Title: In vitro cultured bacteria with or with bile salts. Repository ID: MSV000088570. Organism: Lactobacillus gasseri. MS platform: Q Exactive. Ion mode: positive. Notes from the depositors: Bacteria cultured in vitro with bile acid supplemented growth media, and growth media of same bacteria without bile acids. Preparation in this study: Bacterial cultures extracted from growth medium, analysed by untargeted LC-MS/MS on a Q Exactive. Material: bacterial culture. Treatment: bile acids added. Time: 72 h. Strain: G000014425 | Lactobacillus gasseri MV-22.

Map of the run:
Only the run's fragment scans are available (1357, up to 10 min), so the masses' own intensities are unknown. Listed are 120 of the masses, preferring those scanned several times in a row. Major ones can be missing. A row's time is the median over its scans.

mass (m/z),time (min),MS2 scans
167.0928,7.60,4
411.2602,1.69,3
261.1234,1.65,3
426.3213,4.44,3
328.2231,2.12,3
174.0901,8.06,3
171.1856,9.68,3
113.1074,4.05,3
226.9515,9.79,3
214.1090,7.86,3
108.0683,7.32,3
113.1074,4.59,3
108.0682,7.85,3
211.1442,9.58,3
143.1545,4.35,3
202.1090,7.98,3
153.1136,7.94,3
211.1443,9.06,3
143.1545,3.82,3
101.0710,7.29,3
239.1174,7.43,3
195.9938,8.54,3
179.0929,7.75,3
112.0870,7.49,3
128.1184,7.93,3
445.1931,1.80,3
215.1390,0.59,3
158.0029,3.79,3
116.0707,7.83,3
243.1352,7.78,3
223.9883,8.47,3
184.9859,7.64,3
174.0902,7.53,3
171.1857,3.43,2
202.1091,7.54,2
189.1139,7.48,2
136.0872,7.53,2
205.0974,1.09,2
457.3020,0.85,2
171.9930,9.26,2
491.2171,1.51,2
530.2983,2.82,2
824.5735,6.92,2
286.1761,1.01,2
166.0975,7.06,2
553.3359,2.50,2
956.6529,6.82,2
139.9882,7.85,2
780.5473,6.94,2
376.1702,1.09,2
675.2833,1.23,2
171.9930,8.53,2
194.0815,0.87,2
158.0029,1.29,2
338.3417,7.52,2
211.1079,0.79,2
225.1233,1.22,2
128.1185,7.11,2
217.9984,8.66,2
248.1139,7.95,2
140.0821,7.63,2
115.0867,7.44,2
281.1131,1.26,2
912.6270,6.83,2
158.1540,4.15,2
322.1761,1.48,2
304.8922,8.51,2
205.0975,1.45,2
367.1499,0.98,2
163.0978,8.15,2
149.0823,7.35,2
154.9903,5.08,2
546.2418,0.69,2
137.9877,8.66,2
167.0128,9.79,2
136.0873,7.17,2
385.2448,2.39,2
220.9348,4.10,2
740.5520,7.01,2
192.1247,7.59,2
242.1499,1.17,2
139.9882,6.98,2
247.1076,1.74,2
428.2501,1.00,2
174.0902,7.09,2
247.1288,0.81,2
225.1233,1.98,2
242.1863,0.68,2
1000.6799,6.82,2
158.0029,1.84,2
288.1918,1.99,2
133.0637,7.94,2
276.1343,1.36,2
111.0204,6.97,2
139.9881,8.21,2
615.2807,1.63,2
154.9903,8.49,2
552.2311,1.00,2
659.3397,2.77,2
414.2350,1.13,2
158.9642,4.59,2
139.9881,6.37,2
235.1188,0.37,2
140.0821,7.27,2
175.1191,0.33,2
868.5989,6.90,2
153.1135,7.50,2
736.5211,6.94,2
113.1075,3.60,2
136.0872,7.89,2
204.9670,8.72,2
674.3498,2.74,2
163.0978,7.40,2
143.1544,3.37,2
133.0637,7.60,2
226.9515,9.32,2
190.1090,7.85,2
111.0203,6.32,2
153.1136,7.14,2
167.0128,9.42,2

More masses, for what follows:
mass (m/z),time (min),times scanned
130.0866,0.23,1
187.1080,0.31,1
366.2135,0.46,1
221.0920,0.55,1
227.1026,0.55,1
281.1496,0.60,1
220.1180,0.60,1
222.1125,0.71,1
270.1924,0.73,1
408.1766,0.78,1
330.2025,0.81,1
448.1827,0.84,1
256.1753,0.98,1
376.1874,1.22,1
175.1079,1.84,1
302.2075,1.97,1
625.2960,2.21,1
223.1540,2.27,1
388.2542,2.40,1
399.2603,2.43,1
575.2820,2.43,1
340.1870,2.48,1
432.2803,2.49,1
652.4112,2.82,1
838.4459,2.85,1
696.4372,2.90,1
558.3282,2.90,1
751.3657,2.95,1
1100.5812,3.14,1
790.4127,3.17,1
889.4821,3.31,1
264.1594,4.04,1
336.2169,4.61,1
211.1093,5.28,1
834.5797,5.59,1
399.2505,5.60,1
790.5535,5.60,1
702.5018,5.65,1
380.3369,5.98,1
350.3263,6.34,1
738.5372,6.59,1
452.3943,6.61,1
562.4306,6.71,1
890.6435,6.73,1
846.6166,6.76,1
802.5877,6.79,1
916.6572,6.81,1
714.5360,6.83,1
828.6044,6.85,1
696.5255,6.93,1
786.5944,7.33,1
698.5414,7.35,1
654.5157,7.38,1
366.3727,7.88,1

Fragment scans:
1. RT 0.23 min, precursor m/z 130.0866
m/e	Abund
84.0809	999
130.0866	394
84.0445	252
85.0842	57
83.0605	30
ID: [M+H]+ of C6H11NO2; best candidate, uncertain: Pipecolic acid, O=C(O)C1CCCCN1. Estimated probability 0.69. Likely class: Carboxylic acids and derivatives.
Peaks:
- 84.0445 = C4H6NO+ (C2H6O lost)
- 84.0809 = C5H10N+ (CH2O2 lost)
- 130.0866 = precursor
Chance of each structure for C6H11NO2 [M+H]+:
- Pipecolic acid, O=C(O)C1CCCCN1, p=69%
- not listed, p=31%

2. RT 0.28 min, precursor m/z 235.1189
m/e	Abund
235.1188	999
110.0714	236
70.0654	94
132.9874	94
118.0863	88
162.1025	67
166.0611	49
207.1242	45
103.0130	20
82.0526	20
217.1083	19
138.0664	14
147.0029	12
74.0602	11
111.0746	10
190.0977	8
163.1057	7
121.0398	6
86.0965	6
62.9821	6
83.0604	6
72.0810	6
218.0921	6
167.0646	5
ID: Likely Cyclo(his-pro), O=C1C(Cc2cnc[nH]2)N=C(O)C2CCCN12 (C11H14N4O2, [M+H]+). Estimated probability 0.82. Likely class: Carboxylic acids and derivatives.
Peaks:
- 70.0654 = C4H8N+ pyrrolinium (proline/pyrrolidine immonium)
- 74.0602 = C3H8NO+ (C8H7N3O lost)
- 110.0714 = C5H8N3+ histidine immonium
- 118.0863 = C5H12NO2+ (C6H3N3 lost)
- 138.0664 = C6H8N3O+ (C5H7NO lost)
- 162.1025 = C9H12N3+ (C2H3NO2 lost)
- 166.0611 = C7H8N3O2+ (C4H7N lost)
- 207.1242 = C10H15N4O+ (CO lost)
- 217.1083 = C11H13N4O+ (H2O lost)
- 235.1188 = precursor
Chance of each structure for C11H14N4O2 [M+H]+:
- Cyclo(his-pro), O=C1C(Cc2cnc[nH]2)N=C(O)C2CCCN12, p=82%
- not listed, p=18%

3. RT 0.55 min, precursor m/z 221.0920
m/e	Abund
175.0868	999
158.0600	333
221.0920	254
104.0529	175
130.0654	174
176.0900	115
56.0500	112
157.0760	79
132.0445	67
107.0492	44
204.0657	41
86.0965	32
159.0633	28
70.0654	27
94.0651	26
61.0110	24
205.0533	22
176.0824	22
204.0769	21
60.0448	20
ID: [M+H]+ of C11H12N2O3; best candidate, uncertain: Oxindolylalanine, NC(CC1C(=O)Nc2ccccc21)C(=O)O. Estimated probability 0.62.
Peaks:
- 56.0500 = C3H6N+ (C8H7NO3 lost)
- 107.0492 = C7H7O+ (C4H6N2O2 lost)
- 130.0654 = C9H8N+ (C2H5NO3 lost)
- 132.0445 = C8H6NO+ (C3H7NO2 lost)
- 157.0760 = C10H9N2+ (CH2O2 + H2O lost)
- 158.0600 = C10H8NO+ (CH5NO2 lost)
- 175.0868 = C10H11N2O+ (CH2O2 lost)
- 204.0657 = C11H10NO3+ (NH3 lost)
- 221.0920 = precursor
Chance of each structure for C11H12N2O3 [M+H]+:
- Oxindolylalanine, NC(CC1C(=O)Nc2ccccc21)C(=O)O, p=62%
- O=C(O)C1CC2c3ccccc3NOC2N1, p=4%
- 2-(3-amino-2-oxo-3,4-dihydro-1H-quinolin-4-yl)acetic acid, NC1C(=O)Nc2ccccc2C1CC(=O)O, p=4%
- O=C(O)C1CC2(O)c3ccccc3NC2N1, p=3%
- not listed, p=27%

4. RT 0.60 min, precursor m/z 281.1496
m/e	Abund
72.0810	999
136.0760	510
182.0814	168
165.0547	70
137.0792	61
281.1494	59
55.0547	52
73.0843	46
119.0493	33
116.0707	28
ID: [M+H]+, C14H20N2O4, C(=O)(O)C(Cc1ccc(O)cc1)NC(=O)C(N)C(C)C, Val-Tyr [level 2]. Belongs to Organic acids and derivatives / Carboxylic acids and derivatives.
Peaks:
- 55.0547 = C4H7+
- 72.0810 = C4H10N+ valine immonium
- 119.0493 = C8H7O+ (C6H14N2O3 lost)
- 136.0760 = C8H10NO+ tyrosine immonium
- 165.0547 = C9H9O3+ (piece *C(Cc1ccc(O)cc1)C(=O)O)
- 182.0814 = C9H12NO3+ (piece *NC(Cc1ccc(O)cc1)C(=O)O)
- 281.1494 = precursor

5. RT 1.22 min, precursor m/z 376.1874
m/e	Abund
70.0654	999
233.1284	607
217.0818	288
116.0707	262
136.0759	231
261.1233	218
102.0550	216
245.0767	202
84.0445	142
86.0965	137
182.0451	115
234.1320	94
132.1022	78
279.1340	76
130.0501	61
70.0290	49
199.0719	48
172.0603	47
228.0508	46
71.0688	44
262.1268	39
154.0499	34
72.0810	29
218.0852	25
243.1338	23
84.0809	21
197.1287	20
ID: Tentatively Pro-Tyr-Pro, O=C(NC(Cc1ccc(O)cc1)C(=O)N1CCCC1C(=O)O)C1CCCN1 or a related isomer (C19H25N3O5, [M+H]+). Estimated probability 0.66.
Peaks:
- 70.0290 = C3H4NO+
- 70.0654 = C4H8N+
- 84.0445 = C4H6NO+
- 86.0965 = C5H12N+
- 102.0550 = C4H8NO2+
- 116.0707 = C5H10NO2+
- 130.0501 = C5H8NO3+
- 132.1022 = C6H14NO2+
- 136.0759 = C8H10NO+
- 172.0603 = C7H10NO4+
- 182.0451 = C8H8NO4+ (C11H18N2O lost)
- 199.0719 = C8H11N2O4+ (C11H15NO lost)
- 217.0818 = C8H13N2O5+ (C11H13N lost)
- 233.1284 = C13H17N2O2+ (C6H9NO3 lost)
- 261.1233 = C14H17N2O3+ (C5H9NO2 lost)
- 279.1340 = C14H19N2O4+ (C5H7NO lost)

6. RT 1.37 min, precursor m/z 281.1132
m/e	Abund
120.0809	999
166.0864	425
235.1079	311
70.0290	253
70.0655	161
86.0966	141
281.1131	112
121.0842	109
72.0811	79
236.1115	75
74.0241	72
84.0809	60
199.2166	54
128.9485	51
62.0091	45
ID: [M+H]+ of C13H16N2O5; probably Asp-Phe, NC(CC(=O)O)C(=O)NC(Cc1ccccc1)C(=O)O or a near isomer. Estimated probability 0.75. Likely class: Carboxylic acids and derivatives.
Peaks:
- 70.0290 = C3H4NO+
- 70.0655 = C4H8N+
- 72.0811 = C4H10N+
- 74.0241 = C2H4NO2+
- 84.0809 = C5H10N+ (C8H7NO5 lost)
- 86.0966 = C5H12N+ (C8H5NO5 lost)
- 120.0809 = C8H10N+ (C5H7NO5 lost)
- 166.0864 = C9H12NO2+ (C4H5NO3 lost)
- 235.1079 = C12H15N2O3+ (CH2O2 lost)
- 281.1131 = precursor
Chance of each structure for C13H16N2O5 [M+H]+:
- Asp-Phe, NC(CC(=O)O)C(=O)NC(Cc1ccccc1)C(=O)O, p=48%
- beta-aspartyl-phenylalanine, NC(CC(=O)NC(Cc1ccccc1)C(=O)O)C(=O)O, p=8%
- not listed, p=44%

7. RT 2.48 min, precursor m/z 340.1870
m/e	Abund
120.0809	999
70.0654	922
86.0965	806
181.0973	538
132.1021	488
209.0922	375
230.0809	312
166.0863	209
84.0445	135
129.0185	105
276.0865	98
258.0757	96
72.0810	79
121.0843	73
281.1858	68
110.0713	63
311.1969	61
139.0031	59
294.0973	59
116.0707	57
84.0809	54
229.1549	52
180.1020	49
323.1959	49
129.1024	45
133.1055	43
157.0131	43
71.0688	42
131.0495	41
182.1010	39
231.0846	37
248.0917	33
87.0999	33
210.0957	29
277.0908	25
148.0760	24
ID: Tentatively CCC(C)C(NC(=O)C1CCC(=O)N1)C(=O)N1CCCC1C(=O)O or a related isomer (C16H25N3O5, [M+H]+). Estimated probability 0.50.
Peaks:
- 70.0654 = C4H8N+
- 72.0810 = C4H10N+
- 84.0445 = C4H6NO+
- 84.0809 = C5H10N+
- 86.0965 = C5H12N+
- 110.0713 = C5H8N3+
- 116.0707 = C5H10NO2+
- 120.0809 = C8H10N+
- 129.0185 = C5H5O4+
- 129.1024 = C6H13N2O+
- 131.0495 = C9H7O+
- 132.1021 = C6H14NO2+
- 157.0131 = C6H5O5+ (C10H21N3 lost)
- 166.0863 = C9H12NO2+ (C7H14N2O3 lost)
- 180.1020 = C10H14NO2+ (C6H12N2O3 lost)
- 181.0973 = C9H13N2O2+ (C7H13NO3 lost)
- 209.0922 = C10H13N2O3+ (C6H13NO2 lost)
- 229.1549 = C11H21N2O3+ (C5H5NO2 lost)
- 230.0809 = C13H12NO3+
- 281.1858 = C15H25N2O3+ (CHNO2 lost)
Chance of each structure for C16H25N3O5 [M+H]+:
- CCC(C)C(NC(=O)C1CCC(=O)N1)C(=O)N1CCCC1C(=O)O, p=13%
- not listed, p=87%

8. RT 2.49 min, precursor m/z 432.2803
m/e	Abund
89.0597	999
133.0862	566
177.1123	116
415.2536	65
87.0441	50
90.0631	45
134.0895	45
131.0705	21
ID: Likely Nonaethylene glycol, OCCOCCOCCOCCOCCOCCOCCOCCOCCO (C18H38O10, [M+NH4]+). Estimated probability 0.88. Likely class: Organooxygen compounds.
Peaks:
- 87.0441 = C4H7O2+
- 89.0597 = C4H9O2+ (piece *CCOCCO)
- 133.0862 = C6H13O3+ (piece *CCOCCOCCO)
- 177.1123 = C8H17O4+ (piece *CCOCCOCCOCCO)
- 415.2536 = C18H39O10+ (NH3 lost)
Chance of each structure for C18H38O10 [M+NH4]+:
- Nonaethylene glycol, OCCOCCOCCOCCOCCOCCOCCOCCOCCO, p=88%
- not listed, p=12%

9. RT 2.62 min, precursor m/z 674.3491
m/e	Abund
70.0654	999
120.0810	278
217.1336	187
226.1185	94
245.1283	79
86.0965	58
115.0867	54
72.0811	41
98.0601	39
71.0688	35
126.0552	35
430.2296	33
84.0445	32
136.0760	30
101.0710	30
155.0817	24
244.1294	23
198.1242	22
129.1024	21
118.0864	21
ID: Tentatively CC(C)C(NC(=O)C(CO)NC(=O)C(CCC(N)=O)NC(=O)C1CCCN1C(=O)C1CCCN1C(=O)C(N)Cc1ccccc1)C(=O)O or a related isomer (C32H47N7O9, [M+H]+). Estimated probability 0.69. Likely class: Polypeptides.
Peaks:
- 70.0654 = C4H8N+
- 72.0811 = C4H10N+
- 86.0965 = C5H12N+
- 115.0867 = C5H11N2O+
- 120.0810 = C8H10N+
- 217.1336 = C13H17N2O+
- 226.1185 = C10H16N3O3+
- 245.1283 = C14H17N2O2+

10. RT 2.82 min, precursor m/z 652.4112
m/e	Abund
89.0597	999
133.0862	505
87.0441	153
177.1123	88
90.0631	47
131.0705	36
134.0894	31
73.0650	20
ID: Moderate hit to HO-PEG14-OH, C(COCCOCCOCCOCCOCCOCCOCCOCCOCCO)OCCOCCOCCOCCO; C28H58O15 as [M+NH4]+. The formula is firmer than the structure.
Peaks:
- 73.0650 = C4H9O+
- 87.0441 = C4H7O2+
- 89.0597 = C4H9O2+
- 131.0705 = C6H11O3+
- 133.0862 = C6H13O3+
- 177.1123 = C8H17O4+

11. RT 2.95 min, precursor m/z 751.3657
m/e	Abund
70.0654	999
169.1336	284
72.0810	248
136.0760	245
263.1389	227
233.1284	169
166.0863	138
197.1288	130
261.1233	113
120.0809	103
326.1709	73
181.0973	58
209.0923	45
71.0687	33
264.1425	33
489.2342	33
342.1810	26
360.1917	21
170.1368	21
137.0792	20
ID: Tentatively CC(C)C(NC(=O)C1CCCN1C(=O)C(N)Cc1ccc(O)cc1)C(=O)NC(CCC(=O)O)C(=O)N1CCCC1C(=O)NC(Cc1ccccc1)C(=O)O or a related isomer (C38H50N6O10, [M+H]+). Estimated probability 0.63. Likely class: Carboxylic acids and derivatives.
Peaks:
- 70.0654 = C4H8N+
- 72.0810 = C4H10N+
- 120.0809 = C8H10N+
- 136.0760 = C8H10NO+
- 166.0863 = C9H12NO2+
- 169.1336 = C9H17N2O+
- 181.0973 = C9H13N2O2+
- 197.1288 = C10H17N2O2+
- 209.0923 = C10H13N2O3+
- 233.1284 = C13H17N2O2+
- 261.1233 = C14H17N2O3+
- 263.1389 = C14H19N2O3+
- 326.1709 = C15H24N3O5+

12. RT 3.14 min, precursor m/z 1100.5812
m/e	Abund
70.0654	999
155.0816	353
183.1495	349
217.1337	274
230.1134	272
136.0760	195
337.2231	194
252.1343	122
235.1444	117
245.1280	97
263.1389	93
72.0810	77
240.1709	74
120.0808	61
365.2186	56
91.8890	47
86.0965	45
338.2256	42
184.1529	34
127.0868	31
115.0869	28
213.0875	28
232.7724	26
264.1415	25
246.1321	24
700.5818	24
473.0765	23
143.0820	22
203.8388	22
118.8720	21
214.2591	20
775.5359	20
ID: Tentatively CCC(C)C(NC(=O)C1CCCN1C(=O)CNC(=O)C1CCCN1C(=O)C(Cc1ccccc1)NC(=O)C1CCCN1C(=O)C(Cc1ccc(O)cc1)NC(=O)C(N)C(C)C)C(=O)N1CCCC1C(=O)NC(CC(N)=O)C(=O)O or a related isomer (C55H77N11O13, [M+H]+). Estimated probability 0.55. Likely class: Carboxylic acids and derivatives.
Peaks:
- 70.0654 = C4H8N+
- 72.0810 = C4H10N+
- 86.0965 = C5H12N+
- 120.0808 = C8H10N+
- 136.0760 = C8H10NO+
- 155.0816 = C7H11N2O2+
- 183.1495 = C10H19N2O+
- 217.1337 = C13H17N2O+
- 230.1134 = C9H16N3O4+
- 235.1444 = C13H19N2O2+
- 240.1709 = C12H22N3O2+
- 245.1280 = C14H17N2O2+
- 252.1343 = C12H18N3O3+
- 263.1389 = C14H19N2O3+

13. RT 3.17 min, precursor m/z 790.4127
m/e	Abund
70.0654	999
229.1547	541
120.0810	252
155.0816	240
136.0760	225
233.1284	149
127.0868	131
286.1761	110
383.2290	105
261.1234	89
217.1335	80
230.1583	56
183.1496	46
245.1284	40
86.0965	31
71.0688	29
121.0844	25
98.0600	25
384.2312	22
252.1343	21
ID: Tentatively CCC(C)C(NC(=O)C1CCCN1C(=O)CNC(=O)C1CCCN1C(=O)C(Cc1ccccc1)NC(=O)C1CCCN1C(=O)C(N)Cc1ccc(O)cc1)C(=O)O or a related isomer (C41H55N7O9, [M+H]+). Estimated probability 0.70.
Peaks:
- 70.0654 = C4H8N+
- 120.0810 = C8H10N+
- 127.0868 = C6H11N2O+
- 136.0760 = C8H10NO+
- 155.0816 = C7H11N2O2+
- 183.1496 = C10H19N2O+
- 217.1335 = C13H17N2O+
- 229.1547 = C11H21N2O3+
- 233.1284 = C13H17N2O2+
- 261.1234 = C14H17N2O3+
- 286.1761 = C13H24N3O4+

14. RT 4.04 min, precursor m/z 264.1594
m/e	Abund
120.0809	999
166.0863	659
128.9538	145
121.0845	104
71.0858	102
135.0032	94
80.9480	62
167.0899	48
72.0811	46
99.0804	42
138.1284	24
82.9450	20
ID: Level 2: Phe-C6:0 | C15H21NO3 | [M+H]+ | CCCCCC(=O)NC(Cc1ccccc1)C(=O)O.
Peaks:
- 71.0858 = C5H11+ (piece *CCCCC)
- 99.0804 = C6H11O+ (piece *C(=O)CCCCC)
- 120.0809 = C8H10N+ phenylalanine immonium
- 166.0863 = C9H12NO2+ (piece *NC(Cc1ccccc1)C(=O)O)

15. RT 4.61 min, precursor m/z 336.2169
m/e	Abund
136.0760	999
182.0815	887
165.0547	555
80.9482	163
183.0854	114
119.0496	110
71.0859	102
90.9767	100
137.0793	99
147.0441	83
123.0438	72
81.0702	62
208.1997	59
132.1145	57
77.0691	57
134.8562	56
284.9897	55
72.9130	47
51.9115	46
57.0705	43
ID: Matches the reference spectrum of C10:0 N-Acyl Tyrosine. Formula C19H29NO4, ion [M+H]+, structure CCCCCCCCCC(=O)NC(Cc1ccc(O)cc1)C(=O)O. A positional isomer or stereoisomer could give the same spectrum. Class: Organic acids and derivatives > Carboxylic acids and derivatives.
Peaks:
- 57.0705 = C4H9+ (piece *CCCC)
- 71.0859 = C5H11+ (piece *CCCCC)
- 81.0702 = C6H9+
- 119.0496 = C8H7O+
- 123.0438 = C7H7O2+
- 136.0760 = C8H10NO+ tyrosine immonium
- 147.0441 = C9H7O2+ (C10H23NO2 lost)
- 165.0547 = C9H9O3+ (piece *C(Cc1ccc(O)cc1)C(=O)O)
- 182.0815 = C9H12NO3+ (piece *NC(Cc1ccc(O)cc1)C(=O)O)

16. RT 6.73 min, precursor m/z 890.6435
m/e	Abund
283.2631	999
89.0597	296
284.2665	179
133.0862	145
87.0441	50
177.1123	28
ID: [M+NH4]+ of C44H88O16; probably CCCCCCCCCCCCCCCC(=O)OCCOCCOCCOCCOCCOCCOCCOCCOCCOCCOCCOCCOCCOCCO or a near isomer. Estimated probability 0.73.
Peaks:
- 87.0441 = C4H7O2+
- 89.0597 = C4H9O2+
- 133.0862 = C6H13O3+
- 283.2631 = C18H35O2+

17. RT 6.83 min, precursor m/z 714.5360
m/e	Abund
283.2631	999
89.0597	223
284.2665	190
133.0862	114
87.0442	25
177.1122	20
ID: [M+NH4]+ of C36H72O12; probably CCCCCCCCCCCCCCCC(=O)OCCOCCOCCOCCOCCOCCOCCOCCOCCOCCO or a near isomer. Estimated probability 0.73. Likely class: Fatty Acyls.
Peaks:
- 89.0597 = C4H9O2+
- 133.0862 = C6H13O3+
- 283.2631 = C18H35O2+

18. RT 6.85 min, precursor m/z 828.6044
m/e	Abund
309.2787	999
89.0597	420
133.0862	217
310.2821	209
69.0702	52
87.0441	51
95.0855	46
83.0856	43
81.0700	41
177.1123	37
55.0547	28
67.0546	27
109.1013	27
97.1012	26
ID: Tentatively CCCCCCCCC=CCCCCCCCC(=O)OCCOCCOCCOCCOCCOCCOCCOCCOCCOCCOCCOCCO or a related isomer (C42H82O14, [M+NH4]+). Estimated probability 0.69.
Peaks:
- 69.0702 = C5H9+
- 81.0700 = C6H9+
- 83.0856 = C6H11+
- 87.0441 = C4H7O2+
- 89.0597 = C4H9O2+
- 95.0855 = C7H11+
- 133.0862 = C6H13O3+
- 309.2787 = C20H37O2+

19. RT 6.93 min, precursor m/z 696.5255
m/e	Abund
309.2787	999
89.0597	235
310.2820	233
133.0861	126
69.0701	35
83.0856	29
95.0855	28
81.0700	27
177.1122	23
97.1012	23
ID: Tentatively CCCCCCCCC=CCCCCCCCC(=O)OCCOCCOCCOCCOCCOCCOCCOCCOCCO or a related isomer (C36H70O11, [M+NH4]+). Estimated probability 0.65. Likely class: Fatty Acyls.
Peaks:
- 89.0597 = C4H9O2+
- 133.0861 = C6H13O3+
- 309.2787 = C20H37O2+

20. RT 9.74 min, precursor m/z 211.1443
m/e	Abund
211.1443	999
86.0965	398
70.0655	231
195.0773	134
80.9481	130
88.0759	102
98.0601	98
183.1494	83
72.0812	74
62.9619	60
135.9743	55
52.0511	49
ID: Tentatively Cyclo(proline-leucine), CC(C)CC1NC(=O)C2CCCN2C1=O or a related isomer (C11H18N2O2, [M+H]+). Estimated probability 0.64. Likely class: Carboxylic acids and derivatives.
Peaks:
- 70.0655 = C4H8N+ (C7H11NO2 lost)
- 72.0812 = C4H10N+ (C7H9NO2 lost)
- 86.0965 = C5H12N+ (C6H7NO2 lost)
- 88.0759 = C4H10NO+ (C7H9NO lost)
- 98.0601 = C5H8NO+ (C6H11NO lost)
- 183.1494 = C10H19N2O+ (CO lost)
- 211.1443 = precursor

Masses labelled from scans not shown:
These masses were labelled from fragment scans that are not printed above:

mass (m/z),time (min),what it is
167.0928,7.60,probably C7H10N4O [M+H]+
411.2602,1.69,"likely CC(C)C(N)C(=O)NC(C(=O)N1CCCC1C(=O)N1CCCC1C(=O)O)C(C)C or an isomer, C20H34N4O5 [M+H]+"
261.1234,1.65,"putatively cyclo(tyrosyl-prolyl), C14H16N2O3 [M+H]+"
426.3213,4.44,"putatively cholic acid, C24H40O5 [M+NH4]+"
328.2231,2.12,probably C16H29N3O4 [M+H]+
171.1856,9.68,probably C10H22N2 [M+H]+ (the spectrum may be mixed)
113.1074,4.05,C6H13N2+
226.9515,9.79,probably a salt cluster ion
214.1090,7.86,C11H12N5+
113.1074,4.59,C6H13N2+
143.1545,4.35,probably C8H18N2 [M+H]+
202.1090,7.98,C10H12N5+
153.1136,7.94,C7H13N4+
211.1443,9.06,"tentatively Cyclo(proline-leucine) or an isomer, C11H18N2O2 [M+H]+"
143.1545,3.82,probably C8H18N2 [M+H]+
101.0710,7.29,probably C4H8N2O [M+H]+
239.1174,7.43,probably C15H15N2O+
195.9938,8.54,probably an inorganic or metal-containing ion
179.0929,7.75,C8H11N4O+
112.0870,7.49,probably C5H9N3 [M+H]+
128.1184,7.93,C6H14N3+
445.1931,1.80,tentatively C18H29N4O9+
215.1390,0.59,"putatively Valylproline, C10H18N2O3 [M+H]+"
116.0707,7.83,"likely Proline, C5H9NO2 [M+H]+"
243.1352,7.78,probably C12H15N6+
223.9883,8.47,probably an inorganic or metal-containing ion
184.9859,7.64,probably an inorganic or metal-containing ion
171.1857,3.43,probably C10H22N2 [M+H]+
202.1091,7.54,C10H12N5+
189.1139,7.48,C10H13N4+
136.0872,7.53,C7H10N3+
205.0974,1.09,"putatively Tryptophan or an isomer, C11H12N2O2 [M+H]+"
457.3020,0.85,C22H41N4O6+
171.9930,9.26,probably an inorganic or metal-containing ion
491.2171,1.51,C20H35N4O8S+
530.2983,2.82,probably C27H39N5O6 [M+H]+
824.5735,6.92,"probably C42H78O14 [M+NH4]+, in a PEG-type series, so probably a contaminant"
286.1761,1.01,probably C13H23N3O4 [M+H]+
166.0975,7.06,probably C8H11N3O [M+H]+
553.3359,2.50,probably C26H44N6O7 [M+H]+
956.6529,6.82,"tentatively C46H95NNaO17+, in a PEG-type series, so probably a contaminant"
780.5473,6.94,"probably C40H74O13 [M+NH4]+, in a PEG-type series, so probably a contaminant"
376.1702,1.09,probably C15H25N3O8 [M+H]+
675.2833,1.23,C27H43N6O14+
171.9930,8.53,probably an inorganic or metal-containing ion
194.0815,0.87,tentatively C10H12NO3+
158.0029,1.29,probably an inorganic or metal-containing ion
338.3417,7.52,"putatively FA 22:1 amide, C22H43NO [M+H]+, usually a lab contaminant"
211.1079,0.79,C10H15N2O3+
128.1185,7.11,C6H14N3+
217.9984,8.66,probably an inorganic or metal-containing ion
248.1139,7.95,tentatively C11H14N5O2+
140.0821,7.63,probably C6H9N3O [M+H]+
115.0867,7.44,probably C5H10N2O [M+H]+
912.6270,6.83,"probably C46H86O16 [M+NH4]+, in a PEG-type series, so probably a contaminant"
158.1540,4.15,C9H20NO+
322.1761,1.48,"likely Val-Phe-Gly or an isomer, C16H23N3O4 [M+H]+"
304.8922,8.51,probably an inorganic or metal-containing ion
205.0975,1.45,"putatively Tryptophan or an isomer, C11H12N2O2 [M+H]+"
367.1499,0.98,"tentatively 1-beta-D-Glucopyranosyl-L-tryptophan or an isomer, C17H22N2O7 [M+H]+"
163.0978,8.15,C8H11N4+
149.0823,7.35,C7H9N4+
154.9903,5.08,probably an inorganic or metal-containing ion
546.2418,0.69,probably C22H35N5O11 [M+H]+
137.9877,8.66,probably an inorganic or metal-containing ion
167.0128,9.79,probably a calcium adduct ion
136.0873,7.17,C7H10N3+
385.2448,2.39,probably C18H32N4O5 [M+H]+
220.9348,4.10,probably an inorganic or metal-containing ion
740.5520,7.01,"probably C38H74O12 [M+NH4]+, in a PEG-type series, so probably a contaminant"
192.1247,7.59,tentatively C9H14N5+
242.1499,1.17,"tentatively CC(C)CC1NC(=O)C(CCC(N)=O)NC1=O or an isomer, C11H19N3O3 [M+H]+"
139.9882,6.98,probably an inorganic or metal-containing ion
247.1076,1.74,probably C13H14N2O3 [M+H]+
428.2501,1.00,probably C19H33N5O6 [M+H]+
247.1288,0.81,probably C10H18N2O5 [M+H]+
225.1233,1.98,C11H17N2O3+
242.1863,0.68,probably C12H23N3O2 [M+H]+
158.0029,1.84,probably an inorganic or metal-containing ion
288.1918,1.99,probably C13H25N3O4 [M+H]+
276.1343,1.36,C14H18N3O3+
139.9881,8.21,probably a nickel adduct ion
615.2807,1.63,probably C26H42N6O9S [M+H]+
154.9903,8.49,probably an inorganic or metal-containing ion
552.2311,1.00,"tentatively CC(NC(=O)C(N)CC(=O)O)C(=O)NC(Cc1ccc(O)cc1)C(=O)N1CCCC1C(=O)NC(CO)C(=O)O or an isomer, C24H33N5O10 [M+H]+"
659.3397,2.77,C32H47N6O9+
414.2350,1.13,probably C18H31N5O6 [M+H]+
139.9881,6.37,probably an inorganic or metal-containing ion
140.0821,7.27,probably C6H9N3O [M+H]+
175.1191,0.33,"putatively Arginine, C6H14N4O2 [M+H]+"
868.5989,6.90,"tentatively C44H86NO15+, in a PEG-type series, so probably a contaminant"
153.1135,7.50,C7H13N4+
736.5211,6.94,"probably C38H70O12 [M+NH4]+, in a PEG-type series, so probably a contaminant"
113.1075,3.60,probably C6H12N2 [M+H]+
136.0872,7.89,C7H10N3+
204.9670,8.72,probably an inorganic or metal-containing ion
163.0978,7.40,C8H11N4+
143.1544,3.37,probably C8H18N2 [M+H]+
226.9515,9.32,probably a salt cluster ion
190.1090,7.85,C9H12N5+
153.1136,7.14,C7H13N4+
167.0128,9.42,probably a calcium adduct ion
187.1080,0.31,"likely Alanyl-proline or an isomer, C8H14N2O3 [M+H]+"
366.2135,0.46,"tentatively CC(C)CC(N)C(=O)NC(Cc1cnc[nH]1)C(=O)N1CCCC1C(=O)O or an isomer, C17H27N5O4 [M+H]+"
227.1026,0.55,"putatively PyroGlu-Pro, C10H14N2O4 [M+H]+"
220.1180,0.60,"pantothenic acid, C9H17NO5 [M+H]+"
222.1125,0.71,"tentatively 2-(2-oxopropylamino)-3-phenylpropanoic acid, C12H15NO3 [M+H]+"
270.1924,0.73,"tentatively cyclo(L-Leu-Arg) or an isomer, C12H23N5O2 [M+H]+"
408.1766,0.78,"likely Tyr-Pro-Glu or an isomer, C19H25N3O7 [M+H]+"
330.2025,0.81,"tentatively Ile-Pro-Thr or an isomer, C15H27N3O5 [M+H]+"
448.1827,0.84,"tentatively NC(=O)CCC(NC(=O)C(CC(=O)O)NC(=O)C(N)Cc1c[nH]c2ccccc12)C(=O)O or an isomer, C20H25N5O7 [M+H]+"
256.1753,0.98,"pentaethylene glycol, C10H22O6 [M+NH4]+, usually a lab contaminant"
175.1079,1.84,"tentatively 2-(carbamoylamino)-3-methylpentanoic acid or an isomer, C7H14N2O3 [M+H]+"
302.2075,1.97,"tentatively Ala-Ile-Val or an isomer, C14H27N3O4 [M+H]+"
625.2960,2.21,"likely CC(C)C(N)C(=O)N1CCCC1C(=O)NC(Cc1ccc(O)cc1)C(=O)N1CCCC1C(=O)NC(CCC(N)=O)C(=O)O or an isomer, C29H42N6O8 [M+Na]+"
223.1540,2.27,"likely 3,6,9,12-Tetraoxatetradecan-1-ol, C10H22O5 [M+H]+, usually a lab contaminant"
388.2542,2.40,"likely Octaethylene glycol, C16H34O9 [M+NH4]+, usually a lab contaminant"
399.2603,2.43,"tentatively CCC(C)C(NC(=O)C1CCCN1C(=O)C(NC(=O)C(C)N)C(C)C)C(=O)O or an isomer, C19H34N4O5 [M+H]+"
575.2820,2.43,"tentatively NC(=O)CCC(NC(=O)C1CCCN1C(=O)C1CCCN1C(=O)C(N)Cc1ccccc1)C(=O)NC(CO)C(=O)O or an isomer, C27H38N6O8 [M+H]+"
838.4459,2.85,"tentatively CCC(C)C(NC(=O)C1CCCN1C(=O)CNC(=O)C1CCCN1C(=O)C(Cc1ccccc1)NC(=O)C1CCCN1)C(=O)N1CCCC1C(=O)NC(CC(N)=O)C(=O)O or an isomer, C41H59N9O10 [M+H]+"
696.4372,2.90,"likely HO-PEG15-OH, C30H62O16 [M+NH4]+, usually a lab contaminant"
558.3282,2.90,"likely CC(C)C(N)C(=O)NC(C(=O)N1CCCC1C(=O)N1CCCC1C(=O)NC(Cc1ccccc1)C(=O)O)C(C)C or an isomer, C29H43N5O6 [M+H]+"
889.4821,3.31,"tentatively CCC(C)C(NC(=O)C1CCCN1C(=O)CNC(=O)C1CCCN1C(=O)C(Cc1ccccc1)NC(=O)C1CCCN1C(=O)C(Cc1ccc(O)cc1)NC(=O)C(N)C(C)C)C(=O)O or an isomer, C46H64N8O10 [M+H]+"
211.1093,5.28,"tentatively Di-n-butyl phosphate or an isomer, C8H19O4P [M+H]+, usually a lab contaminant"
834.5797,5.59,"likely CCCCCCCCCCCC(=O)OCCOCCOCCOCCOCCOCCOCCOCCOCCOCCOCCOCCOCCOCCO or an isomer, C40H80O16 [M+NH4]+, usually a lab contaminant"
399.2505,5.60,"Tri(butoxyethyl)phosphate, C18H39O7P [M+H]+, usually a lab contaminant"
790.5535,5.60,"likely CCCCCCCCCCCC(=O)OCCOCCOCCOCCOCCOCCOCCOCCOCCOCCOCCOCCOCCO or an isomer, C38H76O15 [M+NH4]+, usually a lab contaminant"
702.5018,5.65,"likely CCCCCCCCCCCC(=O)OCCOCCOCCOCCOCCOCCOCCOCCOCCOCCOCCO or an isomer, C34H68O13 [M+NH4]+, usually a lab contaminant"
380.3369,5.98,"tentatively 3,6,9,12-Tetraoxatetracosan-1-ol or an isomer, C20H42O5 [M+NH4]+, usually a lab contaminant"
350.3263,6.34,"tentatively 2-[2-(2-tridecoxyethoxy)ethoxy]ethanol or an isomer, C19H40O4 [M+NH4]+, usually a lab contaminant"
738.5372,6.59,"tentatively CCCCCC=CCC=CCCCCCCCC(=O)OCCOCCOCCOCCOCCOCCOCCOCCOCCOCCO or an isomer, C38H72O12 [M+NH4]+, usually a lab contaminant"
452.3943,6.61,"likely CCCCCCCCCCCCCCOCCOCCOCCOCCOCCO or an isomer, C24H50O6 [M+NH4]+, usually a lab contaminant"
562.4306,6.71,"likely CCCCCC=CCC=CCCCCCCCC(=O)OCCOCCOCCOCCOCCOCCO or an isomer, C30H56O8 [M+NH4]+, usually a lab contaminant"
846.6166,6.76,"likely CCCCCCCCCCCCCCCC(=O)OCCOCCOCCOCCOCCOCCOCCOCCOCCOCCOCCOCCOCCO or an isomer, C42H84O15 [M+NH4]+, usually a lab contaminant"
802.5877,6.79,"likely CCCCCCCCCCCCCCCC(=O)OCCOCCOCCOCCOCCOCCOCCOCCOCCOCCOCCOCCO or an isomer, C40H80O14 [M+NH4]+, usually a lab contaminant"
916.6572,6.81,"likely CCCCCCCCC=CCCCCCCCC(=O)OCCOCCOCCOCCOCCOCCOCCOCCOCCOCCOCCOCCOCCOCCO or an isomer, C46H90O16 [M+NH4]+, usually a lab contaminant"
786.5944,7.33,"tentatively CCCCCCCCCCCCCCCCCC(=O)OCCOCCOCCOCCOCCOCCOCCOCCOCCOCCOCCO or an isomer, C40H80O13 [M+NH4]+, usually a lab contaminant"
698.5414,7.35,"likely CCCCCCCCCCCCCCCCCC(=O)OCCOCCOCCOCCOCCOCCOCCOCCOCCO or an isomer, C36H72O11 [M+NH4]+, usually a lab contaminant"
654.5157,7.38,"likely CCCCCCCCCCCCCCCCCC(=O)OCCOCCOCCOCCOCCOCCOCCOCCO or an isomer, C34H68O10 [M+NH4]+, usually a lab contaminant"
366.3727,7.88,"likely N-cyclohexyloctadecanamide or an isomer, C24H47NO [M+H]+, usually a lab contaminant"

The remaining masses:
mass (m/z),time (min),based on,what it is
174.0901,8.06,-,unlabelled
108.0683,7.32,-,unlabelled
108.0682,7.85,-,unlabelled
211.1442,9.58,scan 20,"tentatively Cyclo(proline-leucine) or an isomer, C11H18N2O2 [M+H]+"
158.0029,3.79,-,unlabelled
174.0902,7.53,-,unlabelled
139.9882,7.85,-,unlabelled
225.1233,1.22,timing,probably [M+H-NH3]+ of the molecule that gives 242.1499 (tentatively CC(C)CC1NC(=O)C(CCC(N)=O)NC1=O or an isomer)
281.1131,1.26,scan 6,"likely Asp-Phe or an isomer, C13H16N2O5 [M+H]+"
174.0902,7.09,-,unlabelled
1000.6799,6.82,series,"probably an ethoxylated polymer, one of a series 44.026 Da apart in neutral mass"
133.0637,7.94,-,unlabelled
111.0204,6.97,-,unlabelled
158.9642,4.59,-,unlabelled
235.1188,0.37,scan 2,"likely Cyclo(his-pro), C11H14N4O2 [M+H]+"
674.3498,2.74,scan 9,"tentatively CC(C)C(NC(=O)C(CO)NC(=O)C(CCC(N)=O)NC(=O)C1CCCN1C(=O)C1CCCN1C(=O)C(N)Cc1ccccc1)C(=O)O or an isomer, C32H47N7O9 [M+H]+"
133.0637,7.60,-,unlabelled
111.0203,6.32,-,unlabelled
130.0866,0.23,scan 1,"tentatively Pipecolic acid, C6H11NO2 [M+H]+"
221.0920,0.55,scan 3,"tentatively Oxindolylalanine, C11H12N2O3 [M+H]+"
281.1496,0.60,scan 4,"putatively Val-Tyr, C14H20N2O4 [M+H]+"
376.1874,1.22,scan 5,"tentatively Pro-Tyr-Pro or an isomer, C19H25N3O5 [M+H]+"
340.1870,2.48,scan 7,"tentatively CCC(C)C(NC(=O)C1CCC(=O)N1)C(=O)N1CCCC1C(=O)O or an isomer, C16H25N3O5 [M+H]+"
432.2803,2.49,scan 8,"likely Nonaethylene glycol, C18H38O10 [M+NH4]+, usually a lab contaminant"
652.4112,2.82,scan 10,"tentatively HO-PEG14-OH or an isomer, C28H58O15 [M+NH4]+, usually a lab contaminant"
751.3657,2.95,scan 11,"tentatively CC(C)C(NC(=O)C1CCCN1C(=O)C(N)Cc1ccc(O)cc1)C(=O)NC(CCC(=O)O)C(=O)N1CCCC1C(=O)NC(Cc1ccccc1)C(=O)O or an isomer, C38H50N6O10 [M+H]+"
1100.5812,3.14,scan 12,"tentatively CCC(C)C(NC(=O)C1CCCN1C(=O)CNC(=O)C1CCCN1C(=O)C(Cc1ccccc1)NC(=O)C1CCCN1C(=O)C(Cc1ccc(O)cc1)NC(=O)C(N)C(C)C)C(=O)N1CCCC1C(=O)NC(CC(N)=O)C(=O)O or an isomer, C55H77N11O13 [M+H]+"
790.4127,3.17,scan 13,"tentatively CCC(C)C(NC(=O)C1CCCN1C(=O)CNC(=O)C1CCCN1C(=O)C(Cc1ccccc1)NC(=O)C1CCCN1C(=O)C(N)Cc1ccc(O)cc1)C(=O)O or an isomer, C41H55N7O9 [M+H]+"
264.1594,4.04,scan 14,"putatively Phe-C6:0, C15H21NO3 [M+H]+"
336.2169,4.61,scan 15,"putatively C10:0 N-Acyl Tyrosine, C19H29NO4 [M+H]+"
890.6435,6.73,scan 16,"likely CCCCCCCCCCCCCCCC(=O)OCCOCCOCCOCCOCCOCCOCCOCCOCCOCCOCCOCCOCCOCCO or an isomer, C44H88O16 [M+NH4]+, usually a lab contaminant"
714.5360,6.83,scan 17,"likely CCCCCCCCCCCCCCCC(=O)OCCOCCOCCOCCOCCOCCOCCOCCOCCOCCO or an isomer, C36H72O12 [M+NH4]+, usually a lab contaminant"
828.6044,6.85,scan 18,"tentatively CCCCCCCCC=CCCCCCCCC(=O)OCCOCCOCCOCCOCCOCCOCCOCCOCCOCCOCCOCCO or an isomer, C42H82O14 [M+NH4]+, usually a lab contaminant"
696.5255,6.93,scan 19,"tentatively CCCCCCCCC=CCCCCCCCC(=O)OCCOCCOCCOCCOCCOCCOCCOCCOCCO or an isomer, C36H70O11 [M+NH4]+, usually a lab contaminant"

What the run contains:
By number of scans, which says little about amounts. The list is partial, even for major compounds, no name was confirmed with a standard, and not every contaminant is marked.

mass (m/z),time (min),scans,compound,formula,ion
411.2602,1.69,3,likely CC(C)C(N)C(=O)NC(C(=O)N1CCCC1C(=O)N1CCCC1C(=O)O)C(C)C or an isomer,C20H34N4O5,[M+H]+
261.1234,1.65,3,putatively cyclo(tyrosyl-prolyl),C14H16N2O3,[M+H]+
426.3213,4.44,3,putatively cholic acid,C24H40O5,[M+NH4]+
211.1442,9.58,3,tentatively Cyclo(proline-leucine) or an isomer,C11H18N2O2,[M+H]+
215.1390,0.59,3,putatively Valylproline,C10H18N2O3,[M+H]+
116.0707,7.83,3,likely Proline,C5H9NO2,[M+H]+
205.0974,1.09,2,putatively Tryptophan or an isomer,C11H12N2O2,[M+H]+
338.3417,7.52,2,"putatively FA 22:1 amide, usually a lab contaminant",C22H43NO,[M+H]+
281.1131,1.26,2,likely Asp-Phe or an isomer,C13H16N2O5,[M+H]+
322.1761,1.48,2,likely Val-Phe-Gly or an isomer,C16H23N3O4,[M+H]+
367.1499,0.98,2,tentatively 1-beta-D-Glucopyranosyl-L-tryptophan or an isomer,C17H22N2O7,[M+H]+
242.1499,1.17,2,tentatively CC(C)CC1NC(=O)C(CCC(N)=O)NC1=O or an isomer,C11H19N3O3,[M+H]+
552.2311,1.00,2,tentatively CC(NC(=O)C(N)CC(=O)O)C(=O)NC(Cc1ccc(O)cc1)C(=O)N1CCCC1C(=O)NC(CO)C(=O)O or an isomer,C24H33N5O10,[M+H]+
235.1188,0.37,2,likely Cyclo(his-pro),C11H14N4O2,[M+H]+
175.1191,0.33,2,putatively Arginine,C6H14N4O2,[M+H]+
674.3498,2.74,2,tentatively CC(C)C(NC(=O)C(CO)NC(=O)C(CCC(N)=O)NC(=O)C1CCCN1C(=O)C1CCCN1C(=O)C(N)Cc1ccccc1)C(=O)O or an isomer,C32H47N7O9,[M+H]+
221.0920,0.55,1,tentatively Oxindolylalanine,C11H12N2O3,[M+H]+
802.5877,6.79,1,"likely CCCCCCCCCCCCCCCC(=O)OCCOCCOCCOCCOCCOCCOCCOCCOCCOCCOCCOCCO or an isomer, usually a lab contaminant",C40H80O14,[M+NH4]+
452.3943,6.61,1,"likely CCCCCCCCCCCCCCOCCOCCOCCOCCOCCO or an isomer, usually a lab contaminant",C24H50O6,[M+NH4]+
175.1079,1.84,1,tentatively 2-(carbamoylamino)-3-methylpentanoic acid or an isomer,C7H14N2O3,[M+H]+
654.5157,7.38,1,"likely CCCCCCCCCCCCCCCCCC(=O)OCCOCCOCCOCCOCCOCCOCCOCCO or an isomer, usually a lab contaminant",C34H68O10,[M+NH4]+
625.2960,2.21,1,likely CC(C)C(N)C(=O)N1CCCC1C(=O)NC(Cc1ccc(O)cc1)C(=O)N1CCCC1C(=O)NC(CCC(N)=O)C(=O)O or an isomer,C29H42N6O8,[M+Na]+
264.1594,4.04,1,putatively Phe-C6:0,C15H21NO3,[M+H]+
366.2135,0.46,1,tentatively CC(C)CC(N)C(=O)NC(Cc1cnc[nH]1)C(=O)N1CCCC1C(=O)O or an isomer,C17H27N5O4,[M+H]+
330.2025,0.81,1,tentatively Ile-Pro-Thr or an isomer,C15H27N3O5,[M+H]+
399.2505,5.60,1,"Tri(butoxyethyl)phosphate, usually a lab contaminant",C18H39O7P,[M+H]+
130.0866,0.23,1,tentatively Pipecolic acid,C6H11NO2,[M+H]+
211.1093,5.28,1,"tentatively Di-n-butyl phosphate or an isomer, usually a lab contaminant",C8H19O4P,[M+H]+
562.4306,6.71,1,"likely CCCCCC=CCC=CCCCCCCCC(=O)OCCOCCOCCOCCOCCOCCO or an isomer, usually a lab contaminant",C30H56O8,[M+NH4]+
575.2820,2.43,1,tentatively NC(=O)CCC(NC(=O)C1CCCN1C(=O)C1CCCN1C(=O)C(N)Cc1ccccc1)C(=O)NC(CO)C(=O)O or an isomer,C27H38N6O8,[M+H]+
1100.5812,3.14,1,tentatively CCC(C)C(NC(=O)C1CCCN1C(=O)CNC(=O)C1CCCN1C(=O)C(Cc1ccccc1)NC(=O)C1CCCN1C(=O)C(Cc1ccc(O)cc1)NC(=O)C(N)C(C)C)C(=O)N1CCCC1C(=O)NC(CC(N)=O)C(=O)O or an isomer,C55H77N11O13,[M+H]+
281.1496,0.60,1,putatively Val-Tyr,C14H20N2O4,[M+H]+
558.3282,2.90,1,likely CC(C)C(N)C(=O)NC(C(=O)N1CCCC1C(=O)N1CCCC1C(=O)NC(Cc1ccccc1)C(=O)O)C(C)C or an isomer,C29H43N5O6,[M+H]+
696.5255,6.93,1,"tentatively CCCCCCCCC=CCCCCCCCC(=O)OCCOCCOCCOCCOCCOCCOCCOCCOCCO or an isomer, usually a lab contaminant",C36H70O11,[M+NH4]+
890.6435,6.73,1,"likely CCCCCCCCCCCCCCCC(=O)OCCOCCOCCOCCOCCOCCOCCOCCOCCOCCOCCOCCOCCOCCO or an isomer, usually a lab contaminant",C44H88O16,[M+NH4]+
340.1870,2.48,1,tentatively CCC(C)C(NC(=O)C1CCC(=O)N1)C(=O)N1CCCC1C(=O)O or an isomer,C16H25N3O5,[M+H]+
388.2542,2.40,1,"likely Octaethylene glycol, usually a lab contaminant",C16H34O9,[M+NH4]+
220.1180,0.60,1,pantothenic acid,C9H17NO5,[M+H]+
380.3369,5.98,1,"tentatively 3,6,9,12-Tetraoxatetracosan-1-ol or an isomer, usually a lab contaminant",C20H42O5,[M+NH4]+
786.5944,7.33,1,"tentatively CCCCCCCCCCCCCCCCCC(=O)OCCOCCOCCOCCOCCOCCOCCOCCOCCOCCOCCO or an isomer, usually a lab contaminant",C40H80O13,[M+NH4]+
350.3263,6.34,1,"tentatively 2-[2-(2-tridecoxyethoxy)ethoxy]ethanol or an isomer, usually a lab contaminant",C19H40O4,[M+NH4]+
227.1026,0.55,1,putatively PyroGlu-Pro,C10H14N2O4,[M+H]+
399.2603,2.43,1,tentatively CCC(C)C(NC(=O)C1CCCN1C(=O)C(NC(=O)C(C)N)C(C)C)C(=O)O or an isomer,C19H34N4O5,[M+H]+
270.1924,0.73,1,tentatively cyclo(L-Leu-Arg) or an isomer,C12H23N5O2,[M+H]+
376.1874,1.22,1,tentatively Pro-Tyr-Pro or an isomer,C19H25N3O5,[M+H]+
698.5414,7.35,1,"likely CCCCCCCCCCCCCCCCCC(=O)OCCOCCOCCOCCOCCOCCOCCOCCOCCO or an isomer, usually a lab contaminant",C36H72O11,[M+NH4]+
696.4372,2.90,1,"likely HO-PEG15-OH, usually a lab contaminant",C30H62O16,[M+NH4]+
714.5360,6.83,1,"likely CCCCCCCCCCCCCCCC(=O)OCCOCCOCCOCCOCCOCCOCCOCCOCCOCCO or an isomer, usually a lab contaminant",C36H72O12,[M+NH4]+
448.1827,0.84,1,tentatively NC(=O)CCC(NC(=O)C(CC(=O)O)NC(=O)C(N)Cc1c[nH]c2ccccc12)C(=O)O or an isomer,C20H25N5O7,[M+H]+
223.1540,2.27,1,"likely 3,6,9,12-Tetraoxatetradecan-1-ol, usually a lab contaminant",C10H22O5,[M+H]+
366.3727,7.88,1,"likely N-cyclohexyloctadecanamide or an isomer, usually a lab contaminant",C24H47NO,[M+H]+
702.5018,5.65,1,"likely CCCCCCCCCCCC(=O)OCCOCCOCCOCCOCCOCCOCCOCCOCCOCCOCCO or an isomer, usually a lab contaminant",C34H68O13,[M+NH4]+
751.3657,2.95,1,tentatively CC(C)C(NC(=O)C1CCCN1C(=O)C(N)Cc1ccc(O)cc1)C(=O)NC(CCC(=O)O)C(=O)N1CCCC1C(=O)NC(Cc1ccccc1)C(=O)O or an isomer,C38H50N6O10,[M+H]+
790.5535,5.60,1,"likely CCCCCCCCCCCC(=O)OCCOCCOCCOCCOCCOCCOCCOCCOCCOCCOCCOCCOCCO or an isomer, usually a lab contaminant",C38H76O15,[M+NH4]+
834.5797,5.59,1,"likely CCCCCCCCCCCC(=O)OCCOCCOCCOCCOCCOCCOCCOCCOCCOCCOCCOCCOCCOCCO or an isomer, usually a lab contaminant",C40H80O16,[M+NH4]+
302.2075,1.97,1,tentatively Ala-Ile-Val or an isomer,C14H27N3O4,[M+H]+
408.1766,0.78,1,likely Tyr-Pro-Glu or an isomer,C19H25N3O7,[M+H]+
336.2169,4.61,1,putatively C10:0 N-Acyl Tyrosine,C19H29NO4,[M+H]+
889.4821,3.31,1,tentatively CCC(C)C(NC(=O)C1CCCN1C(=O)CNC(=O)C1CCCN1C(=O)C(Cc1ccccc1)NC(=O)C1CCCN1C(=O)C(Cc1ccc(O)cc1)NC(=O)C(N)C(C)C)C(=O)O or an isomer,C46H64N8O10,[M+H]+
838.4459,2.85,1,tentatively CCC(C)C(NC(=O)C1CCCN1C(=O)CNC(=O)C1CCCN1C(=O)C(Cc1ccccc1)NC(=O)C1CCCN1)C(=O)N1CCCC1C(=O)NC(CC(N)=O)C(=O)O or an isomer,C41H59N9O10,[M+H]+
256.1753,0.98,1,"pentaethylene glycol, usually a lab contaminant",C10H22O6,[M+NH4]+
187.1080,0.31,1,likely Alanyl-proline or an isomer,C8H14N2O3,[M+H]+
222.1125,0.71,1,tentatively 2-(2-oxopropylamino)-3-phenylpropanoic acid,C12H15NO3,[M+H]+
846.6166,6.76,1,"likely CCCCCCCCCCCCCCCC(=O)OCCOCCOCCOCCOCCOCCOCCOCCOCCOCCOCCOCCOCCO or an isomer, usually a lab contaminant",C42H84O15,[M+NH4]+
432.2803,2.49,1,"likely Nonaethylene glycol, usually a lab contaminant",C18H38O10,[M+NH4]+
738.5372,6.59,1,"tentatively CCCCCC=CCC=CCCCCCCCC(=O)OCCOCCOCCOCCOCCOCCOCCOCCOCCOCCO or an isomer, usually a lab contaminant",C38H72O12,[M+NH4]+
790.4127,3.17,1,tentatively CCC(C)C(NC(=O)C1CCCN1C(=O)CNC(=O)C1CCCN1C(=O)C(Cc1ccccc1)NC(=O)C1CCCN1C(=O)C(N)Cc1ccc(O)cc1)C(=O)O or an isomer,C41H55N7O9,[M+H]+
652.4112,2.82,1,"tentatively HO-PEG14-OH or an isomer, usually a lab contaminant",C28H58O15,[M+NH4]+
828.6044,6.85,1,"tentatively CCCCCCCCC=CCCCCCCCC(=O)OCCOCCOCCOCCOCCOCCOCCOCCOCCOCCOCCOCCO or an isomer, usually a lab contaminant",C42H82O14,[M+NH4]+
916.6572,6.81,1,"likely CCCCCCCCC=CCCCCCCCC(=O)OCCOCCOCCOCCOCCOCCOCCOCCOCCOCCOCCOCCOCCOCCO or an isomer, usually a lab contaminant",C46H90O16,[M+NH4]+